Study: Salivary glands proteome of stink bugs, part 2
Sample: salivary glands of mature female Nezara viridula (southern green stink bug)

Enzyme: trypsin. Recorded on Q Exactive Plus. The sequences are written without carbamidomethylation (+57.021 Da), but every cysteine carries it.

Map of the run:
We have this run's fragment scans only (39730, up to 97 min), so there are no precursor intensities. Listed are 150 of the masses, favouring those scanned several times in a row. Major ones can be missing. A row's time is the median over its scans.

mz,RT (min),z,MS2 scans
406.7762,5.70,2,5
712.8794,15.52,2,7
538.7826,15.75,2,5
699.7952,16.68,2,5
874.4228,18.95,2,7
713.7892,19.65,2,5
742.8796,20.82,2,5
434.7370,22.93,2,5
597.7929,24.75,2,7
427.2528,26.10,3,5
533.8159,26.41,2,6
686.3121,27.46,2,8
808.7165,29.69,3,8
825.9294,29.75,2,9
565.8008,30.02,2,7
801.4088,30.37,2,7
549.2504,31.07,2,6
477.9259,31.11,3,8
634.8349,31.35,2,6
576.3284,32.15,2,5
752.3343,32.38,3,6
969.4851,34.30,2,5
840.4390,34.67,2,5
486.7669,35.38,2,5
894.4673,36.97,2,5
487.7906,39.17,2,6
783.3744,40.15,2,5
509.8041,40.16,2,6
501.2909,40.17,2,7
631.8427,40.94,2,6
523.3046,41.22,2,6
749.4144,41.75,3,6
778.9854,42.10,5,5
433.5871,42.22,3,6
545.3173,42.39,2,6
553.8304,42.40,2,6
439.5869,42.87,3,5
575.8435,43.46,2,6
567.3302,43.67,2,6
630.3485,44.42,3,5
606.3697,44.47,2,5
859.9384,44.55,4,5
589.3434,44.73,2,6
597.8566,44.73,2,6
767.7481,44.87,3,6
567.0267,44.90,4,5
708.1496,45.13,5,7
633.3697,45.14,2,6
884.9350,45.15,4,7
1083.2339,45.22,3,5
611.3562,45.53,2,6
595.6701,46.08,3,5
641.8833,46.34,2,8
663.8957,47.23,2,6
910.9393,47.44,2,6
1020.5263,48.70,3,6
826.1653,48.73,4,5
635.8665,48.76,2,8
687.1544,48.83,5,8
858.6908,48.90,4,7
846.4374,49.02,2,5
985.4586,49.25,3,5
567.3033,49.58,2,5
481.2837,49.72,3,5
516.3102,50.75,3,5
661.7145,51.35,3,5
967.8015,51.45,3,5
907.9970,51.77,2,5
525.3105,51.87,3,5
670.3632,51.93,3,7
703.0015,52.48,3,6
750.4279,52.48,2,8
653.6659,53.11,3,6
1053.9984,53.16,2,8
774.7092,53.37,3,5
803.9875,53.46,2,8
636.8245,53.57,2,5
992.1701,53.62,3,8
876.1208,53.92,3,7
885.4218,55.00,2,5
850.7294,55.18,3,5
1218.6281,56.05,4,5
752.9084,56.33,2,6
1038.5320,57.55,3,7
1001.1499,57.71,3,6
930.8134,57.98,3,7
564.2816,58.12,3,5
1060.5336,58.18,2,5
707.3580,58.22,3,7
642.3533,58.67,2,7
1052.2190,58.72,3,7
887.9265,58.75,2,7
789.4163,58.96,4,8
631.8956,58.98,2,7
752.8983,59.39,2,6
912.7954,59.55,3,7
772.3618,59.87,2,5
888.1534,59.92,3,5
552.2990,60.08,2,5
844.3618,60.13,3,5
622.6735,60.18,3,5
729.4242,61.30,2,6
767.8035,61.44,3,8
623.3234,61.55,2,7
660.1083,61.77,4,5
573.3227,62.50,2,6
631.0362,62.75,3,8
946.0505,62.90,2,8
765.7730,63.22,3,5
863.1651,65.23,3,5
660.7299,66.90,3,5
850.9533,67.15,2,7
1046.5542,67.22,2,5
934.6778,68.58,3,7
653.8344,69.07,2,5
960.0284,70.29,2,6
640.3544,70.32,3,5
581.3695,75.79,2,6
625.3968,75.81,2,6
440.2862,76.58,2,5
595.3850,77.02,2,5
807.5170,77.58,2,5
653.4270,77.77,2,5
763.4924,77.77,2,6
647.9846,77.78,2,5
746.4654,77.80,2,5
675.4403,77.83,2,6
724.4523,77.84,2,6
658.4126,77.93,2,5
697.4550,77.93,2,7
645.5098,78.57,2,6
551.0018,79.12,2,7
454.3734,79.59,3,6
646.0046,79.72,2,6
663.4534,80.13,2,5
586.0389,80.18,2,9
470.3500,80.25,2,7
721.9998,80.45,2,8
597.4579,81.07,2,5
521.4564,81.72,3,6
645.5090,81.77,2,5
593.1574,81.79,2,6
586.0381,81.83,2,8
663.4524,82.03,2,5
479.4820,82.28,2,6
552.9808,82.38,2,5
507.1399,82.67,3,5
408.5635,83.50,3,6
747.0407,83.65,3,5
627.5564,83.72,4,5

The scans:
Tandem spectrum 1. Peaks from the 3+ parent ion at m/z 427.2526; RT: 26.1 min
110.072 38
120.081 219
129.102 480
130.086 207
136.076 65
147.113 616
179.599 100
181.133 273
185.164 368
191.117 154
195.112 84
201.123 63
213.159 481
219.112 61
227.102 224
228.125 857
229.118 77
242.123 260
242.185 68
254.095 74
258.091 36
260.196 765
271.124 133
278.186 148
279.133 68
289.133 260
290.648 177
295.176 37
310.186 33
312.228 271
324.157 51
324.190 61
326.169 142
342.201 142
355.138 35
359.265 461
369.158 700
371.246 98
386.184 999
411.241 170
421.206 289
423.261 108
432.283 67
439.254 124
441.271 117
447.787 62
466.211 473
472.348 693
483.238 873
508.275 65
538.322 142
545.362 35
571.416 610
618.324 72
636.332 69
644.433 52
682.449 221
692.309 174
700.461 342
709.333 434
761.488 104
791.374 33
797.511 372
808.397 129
Labelled peaks: y1 (147.113) | y2 (260.196) | y3 (359.265) | y4 (472.348) | y5 (571.416) | y6 (700.461) | y7 (797.511) | y8++ (447.787) | b2 (289.133) | b3 (386.184) | b4 (483.238) | b4++ (242.123) | b5++ (290.648) | b6 (709.333) | b7 (808.397) | y1-H2O (129.102) | y1-NH3 (130.086) | y2-H2O (242.185) | y6-H2O (682.449) | b2-H2O (271.124) | b3-NH3 (369.158) | b4-NH3 (466.211) | b6-NH3 (692.309) | b7-NH3 (791.374) | internal-VL-CO (185.164) | internal-PP (195.112) | internal-EV-CO (201.123) | internal-VL (213.159) | internal-PE (227.102) | internal-EV (229.118) | internal-CP (258.091) | internal-VLV (312.228) | internal-PPE (324.157) | internal-EVL-H2O (324.190) | internal-PEV (326.169) | internal-EVL (342.201) | internal-PPPE (421.206) | internal-PEVL (439.254) | internal-EVLV (441.271) | internal-PEVLV (538.322)
Best candidate: KCPPPEVLVIK
ID confidence: 0.99

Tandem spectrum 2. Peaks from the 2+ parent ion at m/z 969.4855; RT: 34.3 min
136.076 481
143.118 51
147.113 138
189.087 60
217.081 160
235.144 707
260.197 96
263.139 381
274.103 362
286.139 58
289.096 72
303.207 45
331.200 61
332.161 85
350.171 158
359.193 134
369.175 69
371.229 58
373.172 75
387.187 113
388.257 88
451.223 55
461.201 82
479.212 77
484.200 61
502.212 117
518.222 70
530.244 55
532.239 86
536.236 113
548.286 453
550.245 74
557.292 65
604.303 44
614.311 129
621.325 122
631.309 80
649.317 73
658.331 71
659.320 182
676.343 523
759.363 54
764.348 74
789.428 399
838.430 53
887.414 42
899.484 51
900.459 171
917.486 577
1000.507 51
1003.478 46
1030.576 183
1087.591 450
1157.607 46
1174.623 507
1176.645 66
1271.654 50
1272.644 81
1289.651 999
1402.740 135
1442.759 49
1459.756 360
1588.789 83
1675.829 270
Labelled peaks: y1 (147.113) | y2 (260.197) | y3 (388.257) | y4 (548.286) | y5 (676.343) | y6 (789.428) | y7 (917.486) | y8 (1030.576) | y9 (1087.591) | y10 (1174.623) | y11 (1289.651) | y12 (1402.740) | y13 (1459.756) | y14 (1588.789) | y15 (1675.829) | b2 (263.139) | b3 (350.171) | b4 (479.212) | b5 (536.236) | b6 (649.317) | b7 (764.348) | y3-NH3 (371.229) | y5-NH3 (659.320) | y7-NH3 (900.459) | y10-NH3 (1157.607) | b3-H2O (332.161) | b4-H2O (461.201) | b5-H2O (518.222) | b6-H2O (631.309) | b10-H2O (1003.478) | a2 (235.144) | a6 (621.325) | internal-SE-CO (189.087) | internal-SE (217.081) | internal-SEG (274.103) | internal-GID (286.139) | internal-QC (289.096) | internal-VSEG (373.172) | internal-SEGI (387.187) | immonium Y (136.076)
Best candidate: YVSEGIDSGIQIQCQIK
ID confidence: 0.99

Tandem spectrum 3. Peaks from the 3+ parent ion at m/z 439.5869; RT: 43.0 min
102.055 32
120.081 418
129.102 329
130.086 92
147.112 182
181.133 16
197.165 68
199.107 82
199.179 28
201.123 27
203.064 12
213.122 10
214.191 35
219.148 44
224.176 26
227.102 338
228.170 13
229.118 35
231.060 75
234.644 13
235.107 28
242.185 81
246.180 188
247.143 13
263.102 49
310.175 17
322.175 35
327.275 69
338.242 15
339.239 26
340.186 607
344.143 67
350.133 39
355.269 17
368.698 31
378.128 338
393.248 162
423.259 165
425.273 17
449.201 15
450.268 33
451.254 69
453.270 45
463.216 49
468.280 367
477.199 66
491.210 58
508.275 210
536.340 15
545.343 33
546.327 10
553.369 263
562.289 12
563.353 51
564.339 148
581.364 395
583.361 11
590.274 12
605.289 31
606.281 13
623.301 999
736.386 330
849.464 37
Labelled peaks: y1 (147.112) | y2 (246.180) | y3 (393.248) | y4 (508.275) | y5 (623.301) | y6 (736.386) | y6++ (368.698) | y7 (849.464) | b2 (242.185) | b3 (339.239) | b4 (468.280) | b4++ (234.644) | b5 (581.364) | y1-H2O (129.102) | y1-NH3 (130.086) | y2-H2O (228.170) | y5-H2O (605.289) | y5-NH3 (606.281) | b2-H2O (224.176) | b4-H2O (450.268) | b4-NH3 (451.254) | b5-H2O (563.353) | b5-NH3 (564.339) | a2 (214.191) | a5 (553.369) | internal-PE-CO (199.107) | internal-ID-CO (201.123) | internal-DD-CO (203.064) | internal-FV-CO (219.148) | internal-PE (227.102) | internal-ID (229.118) | internal-DD (231.060) | internal-DF-CO (235.107) | internal-FV (247.143) | internal-DF (263.102) | internal-IPE-H2O (322.175) | internal-IPE (340.186) | internal-IDD (344.143) | internal-DDF (378.128) | internal-IPEL (453.270) | internal-DDFV (477.199) | internal-IDDF (491.210) | immonium E (102.055) | immonium F (120.081)
Best candidate: KIPELIDDFVK
ID confidence: 0.99

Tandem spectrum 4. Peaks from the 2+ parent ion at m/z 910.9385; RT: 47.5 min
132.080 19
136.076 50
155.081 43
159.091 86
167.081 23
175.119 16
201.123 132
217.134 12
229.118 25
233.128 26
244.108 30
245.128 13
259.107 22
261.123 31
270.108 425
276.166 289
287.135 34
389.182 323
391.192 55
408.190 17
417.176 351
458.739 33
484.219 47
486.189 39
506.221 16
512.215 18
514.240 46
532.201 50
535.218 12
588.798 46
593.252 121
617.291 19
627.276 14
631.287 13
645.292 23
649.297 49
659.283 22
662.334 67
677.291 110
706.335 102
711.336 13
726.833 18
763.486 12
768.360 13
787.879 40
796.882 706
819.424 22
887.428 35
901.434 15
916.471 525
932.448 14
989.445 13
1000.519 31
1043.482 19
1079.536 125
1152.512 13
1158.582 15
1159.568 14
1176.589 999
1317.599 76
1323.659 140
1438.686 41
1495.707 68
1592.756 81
Labelled peaks: y1 (175.119) | y2 (276.166) | y3 (391.192) | y4 (506.221) | y5 (593.252) | y6 (706.335) | y7 (819.424) | y8 (916.471) | y8++ (458.739) | y9 (1079.536) | y10 (1176.589) | y10++ (588.798) | y11 (1323.659) | y11++ (662.334) | y12 (1438.686) | y13 (1495.707) | y14 (1592.756) | y14++ (796.882) | b2 (229.118) | b6 (645.292) | y10-H2O (1158.582) | y10-NH3 (1159.568) | y12-NH3++ (711.336) | y14-H2O++ (787.879) | b6-H2O (627.276) | a2 (201.123) | a6 (617.291) | internal-PG (155.081) | internal-FP-CO (217.134) | internal-PY-CO (233.128) | internal-FP (245.128) | internal-PY (261.123) | internal-PGD (270.108) | internal-FPY (408.190) | internal-PGDF (417.176) | internal-PGDFPY (677.291) | immonium Y (136.076)
Best candidate: DIPGDFPYPIISDDTR
ID confidence: 0.99

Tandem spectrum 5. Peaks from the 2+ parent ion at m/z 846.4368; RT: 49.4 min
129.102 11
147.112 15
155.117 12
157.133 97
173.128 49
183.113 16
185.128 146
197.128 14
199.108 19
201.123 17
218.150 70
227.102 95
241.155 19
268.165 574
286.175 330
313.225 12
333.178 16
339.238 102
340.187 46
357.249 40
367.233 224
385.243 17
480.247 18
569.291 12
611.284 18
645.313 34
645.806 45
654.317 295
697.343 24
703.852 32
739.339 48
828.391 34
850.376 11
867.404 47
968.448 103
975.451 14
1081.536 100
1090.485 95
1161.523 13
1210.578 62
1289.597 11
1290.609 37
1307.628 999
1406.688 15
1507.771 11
Labelled peaks: y1 (147.112) | y2 (218.150) | y3 (333.178) | y4 (480.247) | y5 (611.284) | y6 (739.339) | y7 (867.404) | y8 (968.448) | y9 (1081.536) | y10 (1210.578) | y11 (1307.628) | y11++ (654.317) | y12 (1406.688) | y12++ (703.852) | b2 (185.128) | b3 (286.175) | b4 (385.243) | y1-H2O (129.102) | y2-NH3 (201.123) | y7-NH3 (850.376) | y11-NH3 (1290.609) | y11-H2O++ (645.313) | y11-NH3++ (645.806) | b3-H2O (268.165) | b4-H2O (367.233) | a2 (157.133) | a4 (357.249) | internal-VP (197.128) | internal-PE-CO (199.108) | internal-PE (227.102) | internal-PEL (340.187) | internal-PELTQ (569.291)
Best candidate: ALTVPELTQQMFDAK
ID confidence: 0.99

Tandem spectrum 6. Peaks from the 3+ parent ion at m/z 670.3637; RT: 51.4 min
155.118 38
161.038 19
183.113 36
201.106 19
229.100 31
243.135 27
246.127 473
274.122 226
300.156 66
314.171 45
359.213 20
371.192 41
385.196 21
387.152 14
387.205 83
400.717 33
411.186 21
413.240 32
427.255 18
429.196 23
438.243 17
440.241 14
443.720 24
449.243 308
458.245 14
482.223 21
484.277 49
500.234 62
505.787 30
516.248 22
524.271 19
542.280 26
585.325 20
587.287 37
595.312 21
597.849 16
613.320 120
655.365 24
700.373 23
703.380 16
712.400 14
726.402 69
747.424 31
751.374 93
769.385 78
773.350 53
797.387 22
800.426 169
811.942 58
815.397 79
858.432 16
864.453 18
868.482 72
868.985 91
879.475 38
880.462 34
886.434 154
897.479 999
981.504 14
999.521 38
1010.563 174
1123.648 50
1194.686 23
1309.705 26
Labelled peaks: y6 (703.380) | y7 (800.426) | y7++ (400.717) | y8 (897.479) | y8++ (449.243) | y9 (1010.563) | y9++ (505.787) | y10 (1123.648) | y11 (1194.686) | y11++ (597.849) | y12 (1309.705) | y12++ (655.365) | y14++ (747.424) | y15++ (811.942) | y16++ (868.482) | b2 (274.122) | b3 (387.205) | b4 (516.248) | b5 (587.287) | b6 (700.373) | b7 (815.397) | b8 (886.434) | b9 (999.521) | y8-H2O (879.475) | y8-H2O++ (440.241) | b7-H2O (797.387) | b9-H2O (981.504) | a2 (246.127) | a3 (359.213) | internal-IE (243.135) | internal-ALD (300.156) | internal-IEA (314.171) | internal-ALDA (371.192) | internal-LDAI (413.240) | internal-LIEA (427.255) | internal-EALD (429.196) | internal-PPSR (438.243) | y16++ iso1 (868.985)
Best candidate: CLIEALDAILPPSRPTDK
ID confidence: 0.99

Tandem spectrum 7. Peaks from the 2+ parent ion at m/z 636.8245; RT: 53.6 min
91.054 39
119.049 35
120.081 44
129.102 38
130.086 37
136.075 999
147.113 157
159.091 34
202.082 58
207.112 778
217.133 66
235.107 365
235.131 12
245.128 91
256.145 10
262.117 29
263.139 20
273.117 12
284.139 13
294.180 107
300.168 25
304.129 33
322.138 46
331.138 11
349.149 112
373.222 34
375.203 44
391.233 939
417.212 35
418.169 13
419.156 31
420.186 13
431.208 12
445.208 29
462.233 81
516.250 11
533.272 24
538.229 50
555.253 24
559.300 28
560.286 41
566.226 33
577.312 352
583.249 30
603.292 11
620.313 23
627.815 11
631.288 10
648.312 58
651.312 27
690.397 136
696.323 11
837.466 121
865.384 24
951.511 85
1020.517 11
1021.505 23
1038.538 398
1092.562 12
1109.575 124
Labelled peaks: y1 (147.113) | y2 (294.180) | y3 (391.233) | y4 (577.312) | y5 (690.397) | y6 (837.466) | y7 (951.511) | y8 (1038.538) | y9 (1109.575) | b2 (235.107) | b3 (322.138) | b5 (583.249) | y1-H2O (129.102) | y1-NH3 (130.086) | y3-H2O (373.222) | y4-H2O (559.300) | y4-NH3 (560.286) | y8-NH3 (1021.505) | b3-H2O (304.129) | b4-H2O (418.169) | b4-NH3 (419.156) | b5-NH3 (566.226) | b7-NH3 (865.384) | a2 (207.112) | a5 (555.253) | precursor-H2O++ (627.815) | internal-SN (202.082) | internal-PF-CO (217.133) | internal-PF (245.128) | internal-WP-CO (256.145) | internal-NF (262.117) | internal-ASN (273.117) | internal-WP (284.139) | internal-LW (300.168) | internal-SNF-H2O (331.138) | internal-SNF (349.149) | internal-NFL (375.203) | internal-ASNF (420.186) | internal-WPF (431.208) | internal-SNFL (462.233) | immonium F (120.081) | immonium Y (136.075) | immonium W (159.091)
Best candidate: YASNFLWPFK
ID confidence: 0.99

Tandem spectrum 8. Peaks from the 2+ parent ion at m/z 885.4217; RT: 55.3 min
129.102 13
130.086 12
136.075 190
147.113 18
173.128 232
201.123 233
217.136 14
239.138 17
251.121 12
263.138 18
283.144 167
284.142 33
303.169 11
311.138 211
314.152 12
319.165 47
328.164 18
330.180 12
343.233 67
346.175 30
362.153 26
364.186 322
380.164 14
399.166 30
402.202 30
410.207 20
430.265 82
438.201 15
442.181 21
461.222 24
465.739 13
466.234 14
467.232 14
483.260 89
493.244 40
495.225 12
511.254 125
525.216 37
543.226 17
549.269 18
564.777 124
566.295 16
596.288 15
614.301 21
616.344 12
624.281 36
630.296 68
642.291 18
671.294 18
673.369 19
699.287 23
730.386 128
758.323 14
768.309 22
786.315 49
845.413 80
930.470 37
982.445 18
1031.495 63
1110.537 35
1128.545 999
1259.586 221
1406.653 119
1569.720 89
Labelled peaks: y1 (147.113) | y3 (343.233) | y4 (430.265) | y5 (616.344) | y6 (673.369) | y7 (730.386) | y8 (845.413) | y9 (1031.495) | y10 (1128.545) | y10++ (564.777) | y11 (1259.586) | y11++ (630.296) | y12 (1406.653) | y13 (1569.720) | b2 (201.123) | b3 (364.186) | b4 (511.254) | b5 (642.291) | y1-H2O (129.102) | y1-NH3 (130.086) | y10-H2O (1110.537) | b3-H2O (346.175) | b4-H2O (493.244) | b5-H2O (624.281) | a2 (173.128) | a4 (483.260) | a5 (614.301) | internal-VY (263.138) | internal-YF-CO (283.144) | internal-PW (284.142) | internal-YF (311.138) | internal-PWN[+0.9840] (399.166) | internal-VYF (410.207) | internal-YFM (442.181) | internal-PWN[+0.9840]GGW (699.287) | immonium Y (136.075)
Best candidate: TVYFMPWN[+0.9840]GGWSPVK
ID confidence: 0.99

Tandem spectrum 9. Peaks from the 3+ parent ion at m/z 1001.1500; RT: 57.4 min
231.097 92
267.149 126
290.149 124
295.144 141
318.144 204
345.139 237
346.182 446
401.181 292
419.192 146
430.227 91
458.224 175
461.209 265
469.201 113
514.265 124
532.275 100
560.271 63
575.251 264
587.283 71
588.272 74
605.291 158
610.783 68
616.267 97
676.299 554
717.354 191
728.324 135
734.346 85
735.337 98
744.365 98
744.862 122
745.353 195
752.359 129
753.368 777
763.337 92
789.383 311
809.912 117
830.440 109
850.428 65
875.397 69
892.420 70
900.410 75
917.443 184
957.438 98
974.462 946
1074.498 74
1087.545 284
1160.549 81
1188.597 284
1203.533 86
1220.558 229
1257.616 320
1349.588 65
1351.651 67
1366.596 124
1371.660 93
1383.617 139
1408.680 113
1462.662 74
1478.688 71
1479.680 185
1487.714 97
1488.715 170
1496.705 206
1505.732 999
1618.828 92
Labelled peaks: y3 (346.182) | y4 (461.209) | y5 (575.251) | y6 (676.299) | y7 (789.383) | y8 (917.443) | y9 (974.462) | y10 (1087.545) | y11 (1188.597) | y12 (1351.651) | y13 (1408.680) | y14 (1505.732) | y14++ (753.368) | y15 (1618.828) | y15++ (809.912) | b2 (231.097) | b3 (345.139) | b4 (458.224) | b5 (605.291) | b6 (752.359) | b11 (1220.558) | b12 (1383.617) | b13 (1496.705) | y8-NH3 (900.410) | y9-NH3 (957.438) | y14-H2O (1487.714) | y14-NH3 (1488.715) | y14-H2O++ (744.365) | y14-NH3++ (744.862) | b5-H2O (587.283) | b6-H2O (734.346) | b6-NH3 (735.337) | b11-NH3 (1203.533) | b12-NH3 (1366.596) | b13-H2O (1478.688) | b13-NH3 (1479.680) | a4 (430.227) | internal-FF-CO (267.149) | internal-FF (295.144) | internal-PGY (318.144) | internal-PGYT (419.192) | internal-PGYTL (532.275)
Best candidate: TENLFFGPENAYLPGYTLGQLTNN[+0.9840]GNR
ID confidence: 0.98

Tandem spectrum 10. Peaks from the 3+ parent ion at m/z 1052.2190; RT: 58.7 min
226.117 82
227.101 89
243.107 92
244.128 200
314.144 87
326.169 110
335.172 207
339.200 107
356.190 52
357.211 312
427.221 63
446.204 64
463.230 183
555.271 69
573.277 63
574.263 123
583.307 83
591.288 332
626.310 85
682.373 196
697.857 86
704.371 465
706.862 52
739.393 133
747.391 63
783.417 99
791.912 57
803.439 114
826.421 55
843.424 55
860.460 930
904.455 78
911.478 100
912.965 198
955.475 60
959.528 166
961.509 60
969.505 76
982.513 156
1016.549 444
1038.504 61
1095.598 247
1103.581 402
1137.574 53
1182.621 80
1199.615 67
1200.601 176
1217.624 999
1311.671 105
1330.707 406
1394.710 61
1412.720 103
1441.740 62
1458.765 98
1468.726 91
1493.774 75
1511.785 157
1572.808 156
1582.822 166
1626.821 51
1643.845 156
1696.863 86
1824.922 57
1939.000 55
Labelled peaks: y3 (335.172) | y4 (463.230) | y5 (591.288) | y6 (704.371) | y7 (803.439) | y8 (860.460) | y9 (959.528) | y10 (1016.549) | y11 (1103.581) | y12 (1217.624) | y13 (1330.707) | y14 (1458.765) | y15 (1572.808) | y16 (1643.845) | b2 (244.128) | b3 (357.211) | b5 (583.307) | b6 (682.373) | b7 (783.417) | b8 (911.478) | b9 (982.513) | b10 (1095.598) | b11 (1182.621) | b12 (1311.671) | b13 (1412.720) | b13++ (706.862) | b14 (1511.785) | b15 (1582.822) | b15++ (791.912) | b16 (1696.863) | b17 (1824.922) | b17++ (912.965) | b18++ (969.505) | y4-NH3 (446.204) | y5-NH3 (574.263) | y12-H2O (1199.615) | y12-NH3 (1200.601) | y14-NH3 (1441.740) | y16-NH3 (1626.821) | b2-H2O (226.117) | b2-NH3 (227.101) | b3-H2O (339.200) | b13-H2O (1394.710) | b13-H2O++ (697.857) | b14-H2O (1493.774) | b14-H2O++ (747.391) | b17-NH3++ (904.455) | internal-NQ (243.107) | internal-ANQ (314.144) | internal-PEV (326.169) | internal-NQI (356.190) | internal-PEVTQ (555.271) | internal-PEVTQA (626.310)
Best candidate: DKIPEVTQALSETVANQINSGVGVIQQGMK
ID confidence: 0.99

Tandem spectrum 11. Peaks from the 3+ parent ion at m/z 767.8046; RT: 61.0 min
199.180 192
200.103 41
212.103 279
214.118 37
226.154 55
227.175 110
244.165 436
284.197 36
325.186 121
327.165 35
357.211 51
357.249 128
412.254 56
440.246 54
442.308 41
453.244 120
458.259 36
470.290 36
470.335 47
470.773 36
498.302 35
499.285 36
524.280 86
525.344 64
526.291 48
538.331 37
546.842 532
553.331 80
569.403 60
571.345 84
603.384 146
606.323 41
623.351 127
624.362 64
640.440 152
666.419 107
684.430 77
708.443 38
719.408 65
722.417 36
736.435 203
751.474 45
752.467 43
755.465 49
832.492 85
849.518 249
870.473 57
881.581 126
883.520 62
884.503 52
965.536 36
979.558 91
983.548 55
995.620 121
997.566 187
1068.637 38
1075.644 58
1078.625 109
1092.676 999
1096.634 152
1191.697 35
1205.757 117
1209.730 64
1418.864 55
Labelled peaks: y2 (244.165) | y3 (357.249) | y4 (470.335) | y5 (569.403) | y6 (640.440) | y8 (881.581) | y9 (995.620) | y10 (1092.676) | y10++ (546.842) | y11 (1205.757) | y11++ (603.384) | y14 (1418.864) | b2 (227.175) | b6 (571.345) | b7 (684.430) | b8 (755.465) | b9 (883.520) | b11 (997.566) | b12 (1096.634) | b13 (1209.730) | y2-H2O (226.154) | y7-NH3 (751.474) | y10-NH3 (1075.644) | y10-NH3++ (538.331) | b6-H2O (553.331) | b7-H2O (666.419) | b11-H2O (979.558) | b12-H2O (1078.625) | b13-H2O (1191.697) | a2 (199.180) | a12 (1068.637) | internal-AQ (200.103) | internal-PN (212.103) | internal-GGV (214.118) | internal-AVL (284.197) | internal-LPN (325.186) | internal-LSGV (357.211) | internal-IQAV (412.254) | internal-PNIQ (453.244) | internal-PNIQA (524.280) | internal-PNIQAV (623.351)
Best candidate: LLSGVTIAQGGVLPNIQAVLLPK
ID confidence: 0.99

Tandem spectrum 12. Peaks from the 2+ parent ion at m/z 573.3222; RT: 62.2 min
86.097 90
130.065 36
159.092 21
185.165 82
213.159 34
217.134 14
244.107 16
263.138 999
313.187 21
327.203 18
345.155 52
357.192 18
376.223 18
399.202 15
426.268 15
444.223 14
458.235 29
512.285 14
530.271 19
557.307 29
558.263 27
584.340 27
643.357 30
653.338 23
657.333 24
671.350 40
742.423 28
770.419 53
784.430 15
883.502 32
Labelled peaks: y2 (263.138) | y3 (376.223) | b2 (213.159) | b4 (327.203) | b5 (426.268) | b7 (584.340) | b8 (770.419) | b9 (883.502) | a2 (185.165) | a8 (742.423) | internal-GW (244.107) | internal-TGW (345.155) | internal-GWI (357.192) | internal-VTGW (444.223) | immonium L/I (86.097) | immonium W (159.092)
Best candidate: VIGGVTGWIPF
ID confidence: 0.99

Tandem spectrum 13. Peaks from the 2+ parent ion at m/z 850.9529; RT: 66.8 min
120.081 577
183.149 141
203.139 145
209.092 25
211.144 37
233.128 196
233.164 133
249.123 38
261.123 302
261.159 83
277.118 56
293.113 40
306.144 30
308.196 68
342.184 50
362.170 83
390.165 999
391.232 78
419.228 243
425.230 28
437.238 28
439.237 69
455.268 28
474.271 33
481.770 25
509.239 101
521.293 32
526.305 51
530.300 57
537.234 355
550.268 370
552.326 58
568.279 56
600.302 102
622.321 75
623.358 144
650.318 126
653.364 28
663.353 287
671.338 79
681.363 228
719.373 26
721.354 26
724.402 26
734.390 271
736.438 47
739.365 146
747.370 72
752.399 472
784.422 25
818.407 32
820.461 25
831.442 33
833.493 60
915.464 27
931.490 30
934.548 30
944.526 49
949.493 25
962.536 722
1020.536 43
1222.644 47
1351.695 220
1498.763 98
Labelled peaks: y2 (203.139) | y6 (739.365) | y8 (949.493) | y9 (1020.536) | b4 (437.238) | b5 (568.279) | b6 (681.363) | b7 (752.399) | b9 (962.536) | b11 (1222.644) | b12 (1351.695) | b13 (1498.763) | y6-H2O (721.354) | y8-H2O (931.490) | b2-H2O (209.092) | b3-H2O (306.144) | b4-H2O (419.228) | b5-H2O (550.268) | b6-H2O (663.353) | b7-H2O (734.390) | b8-H2O (831.442) | b9-H2O (944.526) | a6 (653.364) | a7 (724.402) | internal-PI-CO (183.149) | internal-PI (211.144) | internal-PY-CO (233.128) | internal-FI-CO (233.164) | internal-EF-CO (249.123) | internal-PY (261.123) | internal-FI (261.159) | internal-EF (277.118) | internal-YE (293.113) | internal-PPI (308.196) | internal-PIM (342.184) | internal-PYE (390.165) | internal-PPIM (439.237) | internal-PIML (455.268) | internal-PIMLA (526.305) | internal-PYEF (537.234) | internal-PIPYE (600.302) | internal-PPIMLA (623.358) | internal-PYEFI (650.318) | internal-PIPYEF (747.370) | immonium F (120.081)
Best candidate: EPPIMLAPIPYEFIA
ID confidence: 0.99

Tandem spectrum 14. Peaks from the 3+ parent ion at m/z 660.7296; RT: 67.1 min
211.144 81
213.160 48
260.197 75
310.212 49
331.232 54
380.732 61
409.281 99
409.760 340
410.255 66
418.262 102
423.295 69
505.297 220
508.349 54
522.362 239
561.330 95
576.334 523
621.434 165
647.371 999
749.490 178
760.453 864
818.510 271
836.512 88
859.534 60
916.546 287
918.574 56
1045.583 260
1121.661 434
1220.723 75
Labelled peaks: y2 (260.197) | y3 (331.232) | y4 (418.262) | y5 (505.297) | y6 (576.334) | y7 (647.371) | y8 (760.453) | y8++ (380.732) | y9 (859.534) | y10 (916.546) | y11 (1045.583) | b2 (211.144) | b4 (423.295) | b5 (522.362) | b6 (621.434) | b7 (749.490) | b8 (836.512) | b11 (1121.661) | b12 (1220.723) | b8-H2O (818.510) | b9-NH3 (918.574) | internal-LV (213.160) | internal-PLV (310.212) | internal-PLVV (409.281) | internal-PLVVV (508.349)
Best candidate: LPLVVVQSVEGVLAASSALK
ID confidence: 0.99

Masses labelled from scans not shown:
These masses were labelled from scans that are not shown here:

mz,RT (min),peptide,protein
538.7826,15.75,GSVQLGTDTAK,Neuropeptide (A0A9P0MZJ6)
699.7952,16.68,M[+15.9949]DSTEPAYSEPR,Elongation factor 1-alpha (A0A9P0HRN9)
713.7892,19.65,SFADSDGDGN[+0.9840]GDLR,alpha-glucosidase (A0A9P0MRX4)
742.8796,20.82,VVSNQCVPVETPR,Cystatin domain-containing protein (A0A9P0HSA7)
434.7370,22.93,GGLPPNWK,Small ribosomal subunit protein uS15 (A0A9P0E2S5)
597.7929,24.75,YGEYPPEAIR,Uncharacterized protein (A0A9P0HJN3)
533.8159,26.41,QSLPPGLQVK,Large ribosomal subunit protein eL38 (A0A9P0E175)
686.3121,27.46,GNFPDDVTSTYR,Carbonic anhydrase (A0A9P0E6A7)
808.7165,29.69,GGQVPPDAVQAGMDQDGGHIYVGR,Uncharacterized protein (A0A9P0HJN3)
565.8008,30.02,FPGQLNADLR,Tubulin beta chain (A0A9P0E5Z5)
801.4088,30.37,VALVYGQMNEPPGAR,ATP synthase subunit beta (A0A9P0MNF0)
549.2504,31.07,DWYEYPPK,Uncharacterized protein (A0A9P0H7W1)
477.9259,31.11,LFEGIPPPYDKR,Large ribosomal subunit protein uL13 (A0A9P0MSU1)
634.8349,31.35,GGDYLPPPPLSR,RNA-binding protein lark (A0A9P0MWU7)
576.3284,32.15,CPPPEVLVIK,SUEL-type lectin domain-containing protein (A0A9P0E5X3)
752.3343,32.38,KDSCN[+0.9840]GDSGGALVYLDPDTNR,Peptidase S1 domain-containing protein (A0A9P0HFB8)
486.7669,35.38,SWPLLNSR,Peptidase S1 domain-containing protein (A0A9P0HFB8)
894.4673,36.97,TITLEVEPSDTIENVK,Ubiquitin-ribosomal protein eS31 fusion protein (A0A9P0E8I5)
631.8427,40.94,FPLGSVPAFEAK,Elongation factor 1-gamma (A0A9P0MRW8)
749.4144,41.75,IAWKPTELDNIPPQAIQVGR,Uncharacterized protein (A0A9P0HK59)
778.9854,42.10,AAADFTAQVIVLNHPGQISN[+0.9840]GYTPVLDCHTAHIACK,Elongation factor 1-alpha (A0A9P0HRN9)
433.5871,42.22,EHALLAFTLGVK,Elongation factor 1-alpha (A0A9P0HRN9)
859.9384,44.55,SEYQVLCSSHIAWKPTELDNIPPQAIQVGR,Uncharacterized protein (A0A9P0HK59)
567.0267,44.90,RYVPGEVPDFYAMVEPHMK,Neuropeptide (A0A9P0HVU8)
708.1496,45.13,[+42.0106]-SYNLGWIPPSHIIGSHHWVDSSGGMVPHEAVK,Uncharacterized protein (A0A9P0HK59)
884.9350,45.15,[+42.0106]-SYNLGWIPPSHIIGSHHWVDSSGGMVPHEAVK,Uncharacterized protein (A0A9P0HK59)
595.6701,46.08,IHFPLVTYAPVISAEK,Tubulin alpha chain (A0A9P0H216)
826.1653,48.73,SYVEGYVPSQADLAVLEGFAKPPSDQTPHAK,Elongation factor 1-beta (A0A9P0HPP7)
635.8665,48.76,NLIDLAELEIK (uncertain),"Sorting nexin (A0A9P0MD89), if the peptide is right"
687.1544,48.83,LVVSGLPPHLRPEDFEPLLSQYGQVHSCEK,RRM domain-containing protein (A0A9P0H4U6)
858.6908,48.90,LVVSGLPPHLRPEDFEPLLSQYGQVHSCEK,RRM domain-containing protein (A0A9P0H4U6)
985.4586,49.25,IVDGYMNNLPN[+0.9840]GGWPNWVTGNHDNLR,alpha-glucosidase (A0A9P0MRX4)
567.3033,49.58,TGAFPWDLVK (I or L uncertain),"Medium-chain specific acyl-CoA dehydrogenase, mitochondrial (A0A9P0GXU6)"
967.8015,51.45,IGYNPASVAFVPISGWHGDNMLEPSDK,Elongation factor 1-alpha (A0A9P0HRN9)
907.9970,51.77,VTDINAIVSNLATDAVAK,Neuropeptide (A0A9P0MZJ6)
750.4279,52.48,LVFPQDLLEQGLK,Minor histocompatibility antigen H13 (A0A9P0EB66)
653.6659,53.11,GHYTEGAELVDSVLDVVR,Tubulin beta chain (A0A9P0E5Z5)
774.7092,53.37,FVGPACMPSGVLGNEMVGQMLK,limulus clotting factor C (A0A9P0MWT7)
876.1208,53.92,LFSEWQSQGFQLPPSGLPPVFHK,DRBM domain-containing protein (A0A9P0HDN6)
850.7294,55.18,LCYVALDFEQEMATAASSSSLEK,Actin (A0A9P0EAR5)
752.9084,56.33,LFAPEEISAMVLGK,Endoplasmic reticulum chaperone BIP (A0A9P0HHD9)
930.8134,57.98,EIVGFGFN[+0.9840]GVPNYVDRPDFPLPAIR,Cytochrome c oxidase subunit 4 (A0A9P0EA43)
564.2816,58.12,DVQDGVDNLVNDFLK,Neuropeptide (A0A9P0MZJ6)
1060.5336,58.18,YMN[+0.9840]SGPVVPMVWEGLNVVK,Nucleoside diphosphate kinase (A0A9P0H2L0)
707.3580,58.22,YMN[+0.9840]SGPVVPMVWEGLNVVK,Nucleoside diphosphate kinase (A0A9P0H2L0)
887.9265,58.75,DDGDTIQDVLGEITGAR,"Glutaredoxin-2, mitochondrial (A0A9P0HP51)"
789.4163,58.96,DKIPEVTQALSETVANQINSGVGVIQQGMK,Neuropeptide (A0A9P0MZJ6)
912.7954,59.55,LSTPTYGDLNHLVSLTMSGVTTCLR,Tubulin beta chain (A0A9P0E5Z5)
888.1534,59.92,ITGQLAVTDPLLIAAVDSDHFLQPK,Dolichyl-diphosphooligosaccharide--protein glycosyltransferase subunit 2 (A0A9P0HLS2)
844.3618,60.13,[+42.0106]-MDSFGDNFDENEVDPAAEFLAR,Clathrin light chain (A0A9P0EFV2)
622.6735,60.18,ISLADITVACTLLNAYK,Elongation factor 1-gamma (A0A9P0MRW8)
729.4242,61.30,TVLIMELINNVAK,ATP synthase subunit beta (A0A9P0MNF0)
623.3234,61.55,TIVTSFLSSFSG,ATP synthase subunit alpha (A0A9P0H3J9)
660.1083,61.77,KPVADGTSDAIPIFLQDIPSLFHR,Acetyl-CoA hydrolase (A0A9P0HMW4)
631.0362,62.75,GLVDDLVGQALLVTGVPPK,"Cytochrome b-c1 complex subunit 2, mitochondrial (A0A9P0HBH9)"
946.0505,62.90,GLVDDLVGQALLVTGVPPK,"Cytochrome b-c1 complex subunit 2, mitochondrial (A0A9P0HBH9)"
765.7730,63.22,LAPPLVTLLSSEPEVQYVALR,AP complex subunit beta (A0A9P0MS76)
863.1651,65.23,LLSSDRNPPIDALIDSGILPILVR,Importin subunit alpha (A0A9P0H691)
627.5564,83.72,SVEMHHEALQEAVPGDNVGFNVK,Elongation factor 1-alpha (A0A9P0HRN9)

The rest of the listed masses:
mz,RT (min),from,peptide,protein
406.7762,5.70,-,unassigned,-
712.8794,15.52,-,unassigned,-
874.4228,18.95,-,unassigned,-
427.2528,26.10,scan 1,KCPPPEVLVIK,SUEL-type lectin domain-containing protein (A0A9P0E5X3)
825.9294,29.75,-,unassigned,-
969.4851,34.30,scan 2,YVSEGIDSGIQIQCQIK,Cystatin domain-containing protein (A0A9P0HSA7)
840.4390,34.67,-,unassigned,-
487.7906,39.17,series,"likely an ethoxylated polymer, in a series with steps of C2H4O",-
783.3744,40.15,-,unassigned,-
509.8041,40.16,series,"likely an ethoxylated polymer, in a series with steps of C2H4O",-
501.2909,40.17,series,"likely an ethoxylated polymer, in a series with steps of C2H4O",-
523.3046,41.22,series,"likely an ethoxylated polymer, in a series with steps of C2H4O",-
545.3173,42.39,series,"likely an ethoxylated polymer, in a series with steps of C2H4O",-
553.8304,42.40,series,"likely an ethoxylated polymer, in a series with steps of C2H4O",-
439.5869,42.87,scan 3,KIPELIDDFVK,Neuropeptide (A0A9P0HVU8)
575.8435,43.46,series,"likely an ethoxylated polymer, in a series with steps of C2H4O",-
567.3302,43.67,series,"likely an ethoxylated polymer, in a series with steps of C2H4O",-
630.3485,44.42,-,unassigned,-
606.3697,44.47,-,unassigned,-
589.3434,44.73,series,"likely an ethoxylated polymer, in a series with steps of C2H4O",-
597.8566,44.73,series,"likely an ethoxylated polymer, in a series with steps of C2H4O",-
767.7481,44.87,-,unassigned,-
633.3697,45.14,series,"likely an ethoxylated polymer, in a series with steps of C2H4O",-
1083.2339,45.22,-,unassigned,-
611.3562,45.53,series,"likely an ethoxylated polymer, in a series with steps of C2H4O",-
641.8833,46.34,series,"likely an ethoxylated polymer, in a series with steps of C2H4O",-
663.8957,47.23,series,"likely an ethoxylated polymer, in a series with steps of C2H4O",-
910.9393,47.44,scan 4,DIPGDFPYPIISDDTR,1-Cys peroxiredoxin (A0A9P0HN53)
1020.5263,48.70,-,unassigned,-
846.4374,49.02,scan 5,ALTVPELTQQMFDAK,Tubulin beta chain (A0A9P0E5Z5)
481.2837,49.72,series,"likely an ethoxylated polymer, in a series with steps of C2H4O",-
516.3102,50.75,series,"likely an ethoxylated polymer, in a series with steps of C2H4O",-
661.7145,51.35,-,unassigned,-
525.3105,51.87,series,"likely an ethoxylated polymer, in a series with steps of C2H4O",-
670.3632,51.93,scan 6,CLIEALDAILPPSRPTDK,Elongation factor 1-alpha (A0A9P0HRN9)
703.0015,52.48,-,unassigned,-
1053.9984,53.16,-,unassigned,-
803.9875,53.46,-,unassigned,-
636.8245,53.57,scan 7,YASNFLWPFK,Large ribosomal subunit protein uL30 (A0A9P0HBI2)
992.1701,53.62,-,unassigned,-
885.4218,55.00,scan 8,TVYFMPWN[+0.9840]GGWSPVK,GH26 domain-containing protein (A0A9P0E386)
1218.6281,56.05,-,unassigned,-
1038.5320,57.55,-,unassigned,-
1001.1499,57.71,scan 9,TENLFFGPENAYLPGYTLGQLTNN[+0.9840]GNR,Uncharacterized protein (A0A9P0E7K1)
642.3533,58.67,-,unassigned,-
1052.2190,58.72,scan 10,DKIPEVTQALSETVANQINSGVGVIQQGMK,Neuropeptide (A0A9P0MZJ6)
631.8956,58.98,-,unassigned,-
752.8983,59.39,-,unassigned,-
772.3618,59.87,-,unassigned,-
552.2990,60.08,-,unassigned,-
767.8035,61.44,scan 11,LLSGVTIAQGGVLPNIQAVLLPK,Histone H2A (A0A9P0EBW1)
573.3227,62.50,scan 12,VIGGVTGWIPF,Uncharacterized protein (A0A9P0H836)
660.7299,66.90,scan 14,LPLVVVQSVEGVLAASSALK,Ubiquitin carboxyl-terminal hydrolase (A0A9P0H709)
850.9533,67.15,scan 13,EPPIMLAPIPYEFIA,a variant or close relative of Large ribosomal subunit protein eL21 (A0A9P0H4K8)
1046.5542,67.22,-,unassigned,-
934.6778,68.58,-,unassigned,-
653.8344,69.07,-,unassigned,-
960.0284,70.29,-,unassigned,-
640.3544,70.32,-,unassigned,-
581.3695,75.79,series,"likely an ethoxylated polymer, in a series with steps of C2H4O",-
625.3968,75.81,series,"likely an ethoxylated polymer, in a series with steps of C2H4O",-
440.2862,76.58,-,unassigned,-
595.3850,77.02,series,"likely an ethoxylated polymer, in a series with steps of C2H4O",-
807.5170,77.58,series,"likely an ethoxylated polymer, in a series with steps of C2H4O",-
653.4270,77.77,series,"likely an ethoxylated polymer, in a series with steps of C2H4O",-
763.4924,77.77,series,"likely an ethoxylated polymer, in a series with steps of C2H4O",-
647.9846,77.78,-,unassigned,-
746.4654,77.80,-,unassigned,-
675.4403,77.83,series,"likely an ethoxylated polymer, in a series with steps of C2H4O",-
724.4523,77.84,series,"likely an ethoxylated polymer, in a series with steps of C2H4O",-
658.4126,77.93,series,"likely an ethoxylated polymer, in a series with steps of C2H4O",-
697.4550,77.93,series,"likely an ethoxylated polymer, in a series with steps of C2H4O",-
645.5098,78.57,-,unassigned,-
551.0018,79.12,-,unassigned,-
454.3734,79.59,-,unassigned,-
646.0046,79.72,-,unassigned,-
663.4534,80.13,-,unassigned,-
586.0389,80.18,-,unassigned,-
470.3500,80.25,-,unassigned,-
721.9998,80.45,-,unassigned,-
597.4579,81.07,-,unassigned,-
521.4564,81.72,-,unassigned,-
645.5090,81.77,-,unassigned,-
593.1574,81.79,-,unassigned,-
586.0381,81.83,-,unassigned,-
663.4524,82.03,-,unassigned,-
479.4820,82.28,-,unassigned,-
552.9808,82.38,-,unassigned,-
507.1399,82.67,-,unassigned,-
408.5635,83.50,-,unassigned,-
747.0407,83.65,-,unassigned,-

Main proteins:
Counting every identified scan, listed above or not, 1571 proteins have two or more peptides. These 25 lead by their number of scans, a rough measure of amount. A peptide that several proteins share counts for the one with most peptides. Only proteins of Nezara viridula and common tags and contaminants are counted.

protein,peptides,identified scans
"Elongation factor 1-alpha (NEZAVI_LOCUS14427, A0A9P0HRN9)",43,246
"Neuropeptide (NEZAVI_LOCUS15768, A0A9P0MZJ6)",40,171
"Protein disulfide-isomerase (NEZAVI_LOCUS9495, A0A9P0HDX3)",48,156
"Peptidase S1 domain-containing protein (NEZAVI_LOCUS10082, A0A9P0HFB8)",41,154
"Neuropeptide (NEZAVI_LOCUS15863, A0A9P0HVU8)",50,150
"Tubulin beta chain (NEZAVI_LOCUS501, A0A9P0E5Z5)",37,138
"Uncharacterized protein (NEZAVI_LOCUS11039, A0A9P0MP64)",92,135
"Spectrin alpha chain (NEZAVI_LOCUS11186, A0A9P0HHY6)",104,128
"K Homology domain-containing protein (NEZAVI_LOCUS5212, A0A9P0H3T1)",63,114
"Endoplasmic reticulum chaperone BIP (NEZAVI_LOCUS11032, A0A9P0HHD9)",38,111
"Clathrin heavy chain (NEZAVI_LOCUS4860, A0A9P0EG13)",70,99
"Staphylococcal nuclease domain-containing protein 1 (NEZAVI_LOCUS5186, A0A9P0EE14)",48,99
"alpha-glucosidase (NEZAVI_LOCUS11507, A0A9P0MRX4)",39,95
"Actin (NEZAVI_LOCUS2516, A0A9P0EAR5)",33,95
"Uncharacterized protein (NEZAVI_LOCUS6972, A0A9P0H7W1)",31,89
"Spectrin beta chain (NEZAVI_LOCUS1496, A0A9P0E8D2)",74,85
"Apolipophorin (NEZAVI_LOCUS2652, A0A9P0E3J0)",76,83
"Tubulin alpha chain (NEZAVI_LOCUS4969, A0A9P0H216)",29,83
"ATP synthase subunit beta (NEZAVI_LOCUS8503, A0A9P0MNF0)",32,80
"Heat shock 70 kDa protein cognate 4 (NEZAVI_LOCUS9088, A0A9P0HCW1)",28,78
"Myosin heavy chain (NEZAVI_LOCUS9245, A0A9P0HDG2)",63,77
"transketolase (NEZAVI_LOCUS4462, A0A9P0EC84)",36,76
"Basement membrane-specific heparan sulfate proteoglycan core protein (NEZAVI_LOCUS5247, A0A9P0E9U1)",63,74
"Carbonic anhydrase (NEZAVI_LOCUS622, A0A9P0E6A7)",22,74
"Heat shock protein 83 (NEZAVI_LOCUS10328, A0A9P0HG98)",41,73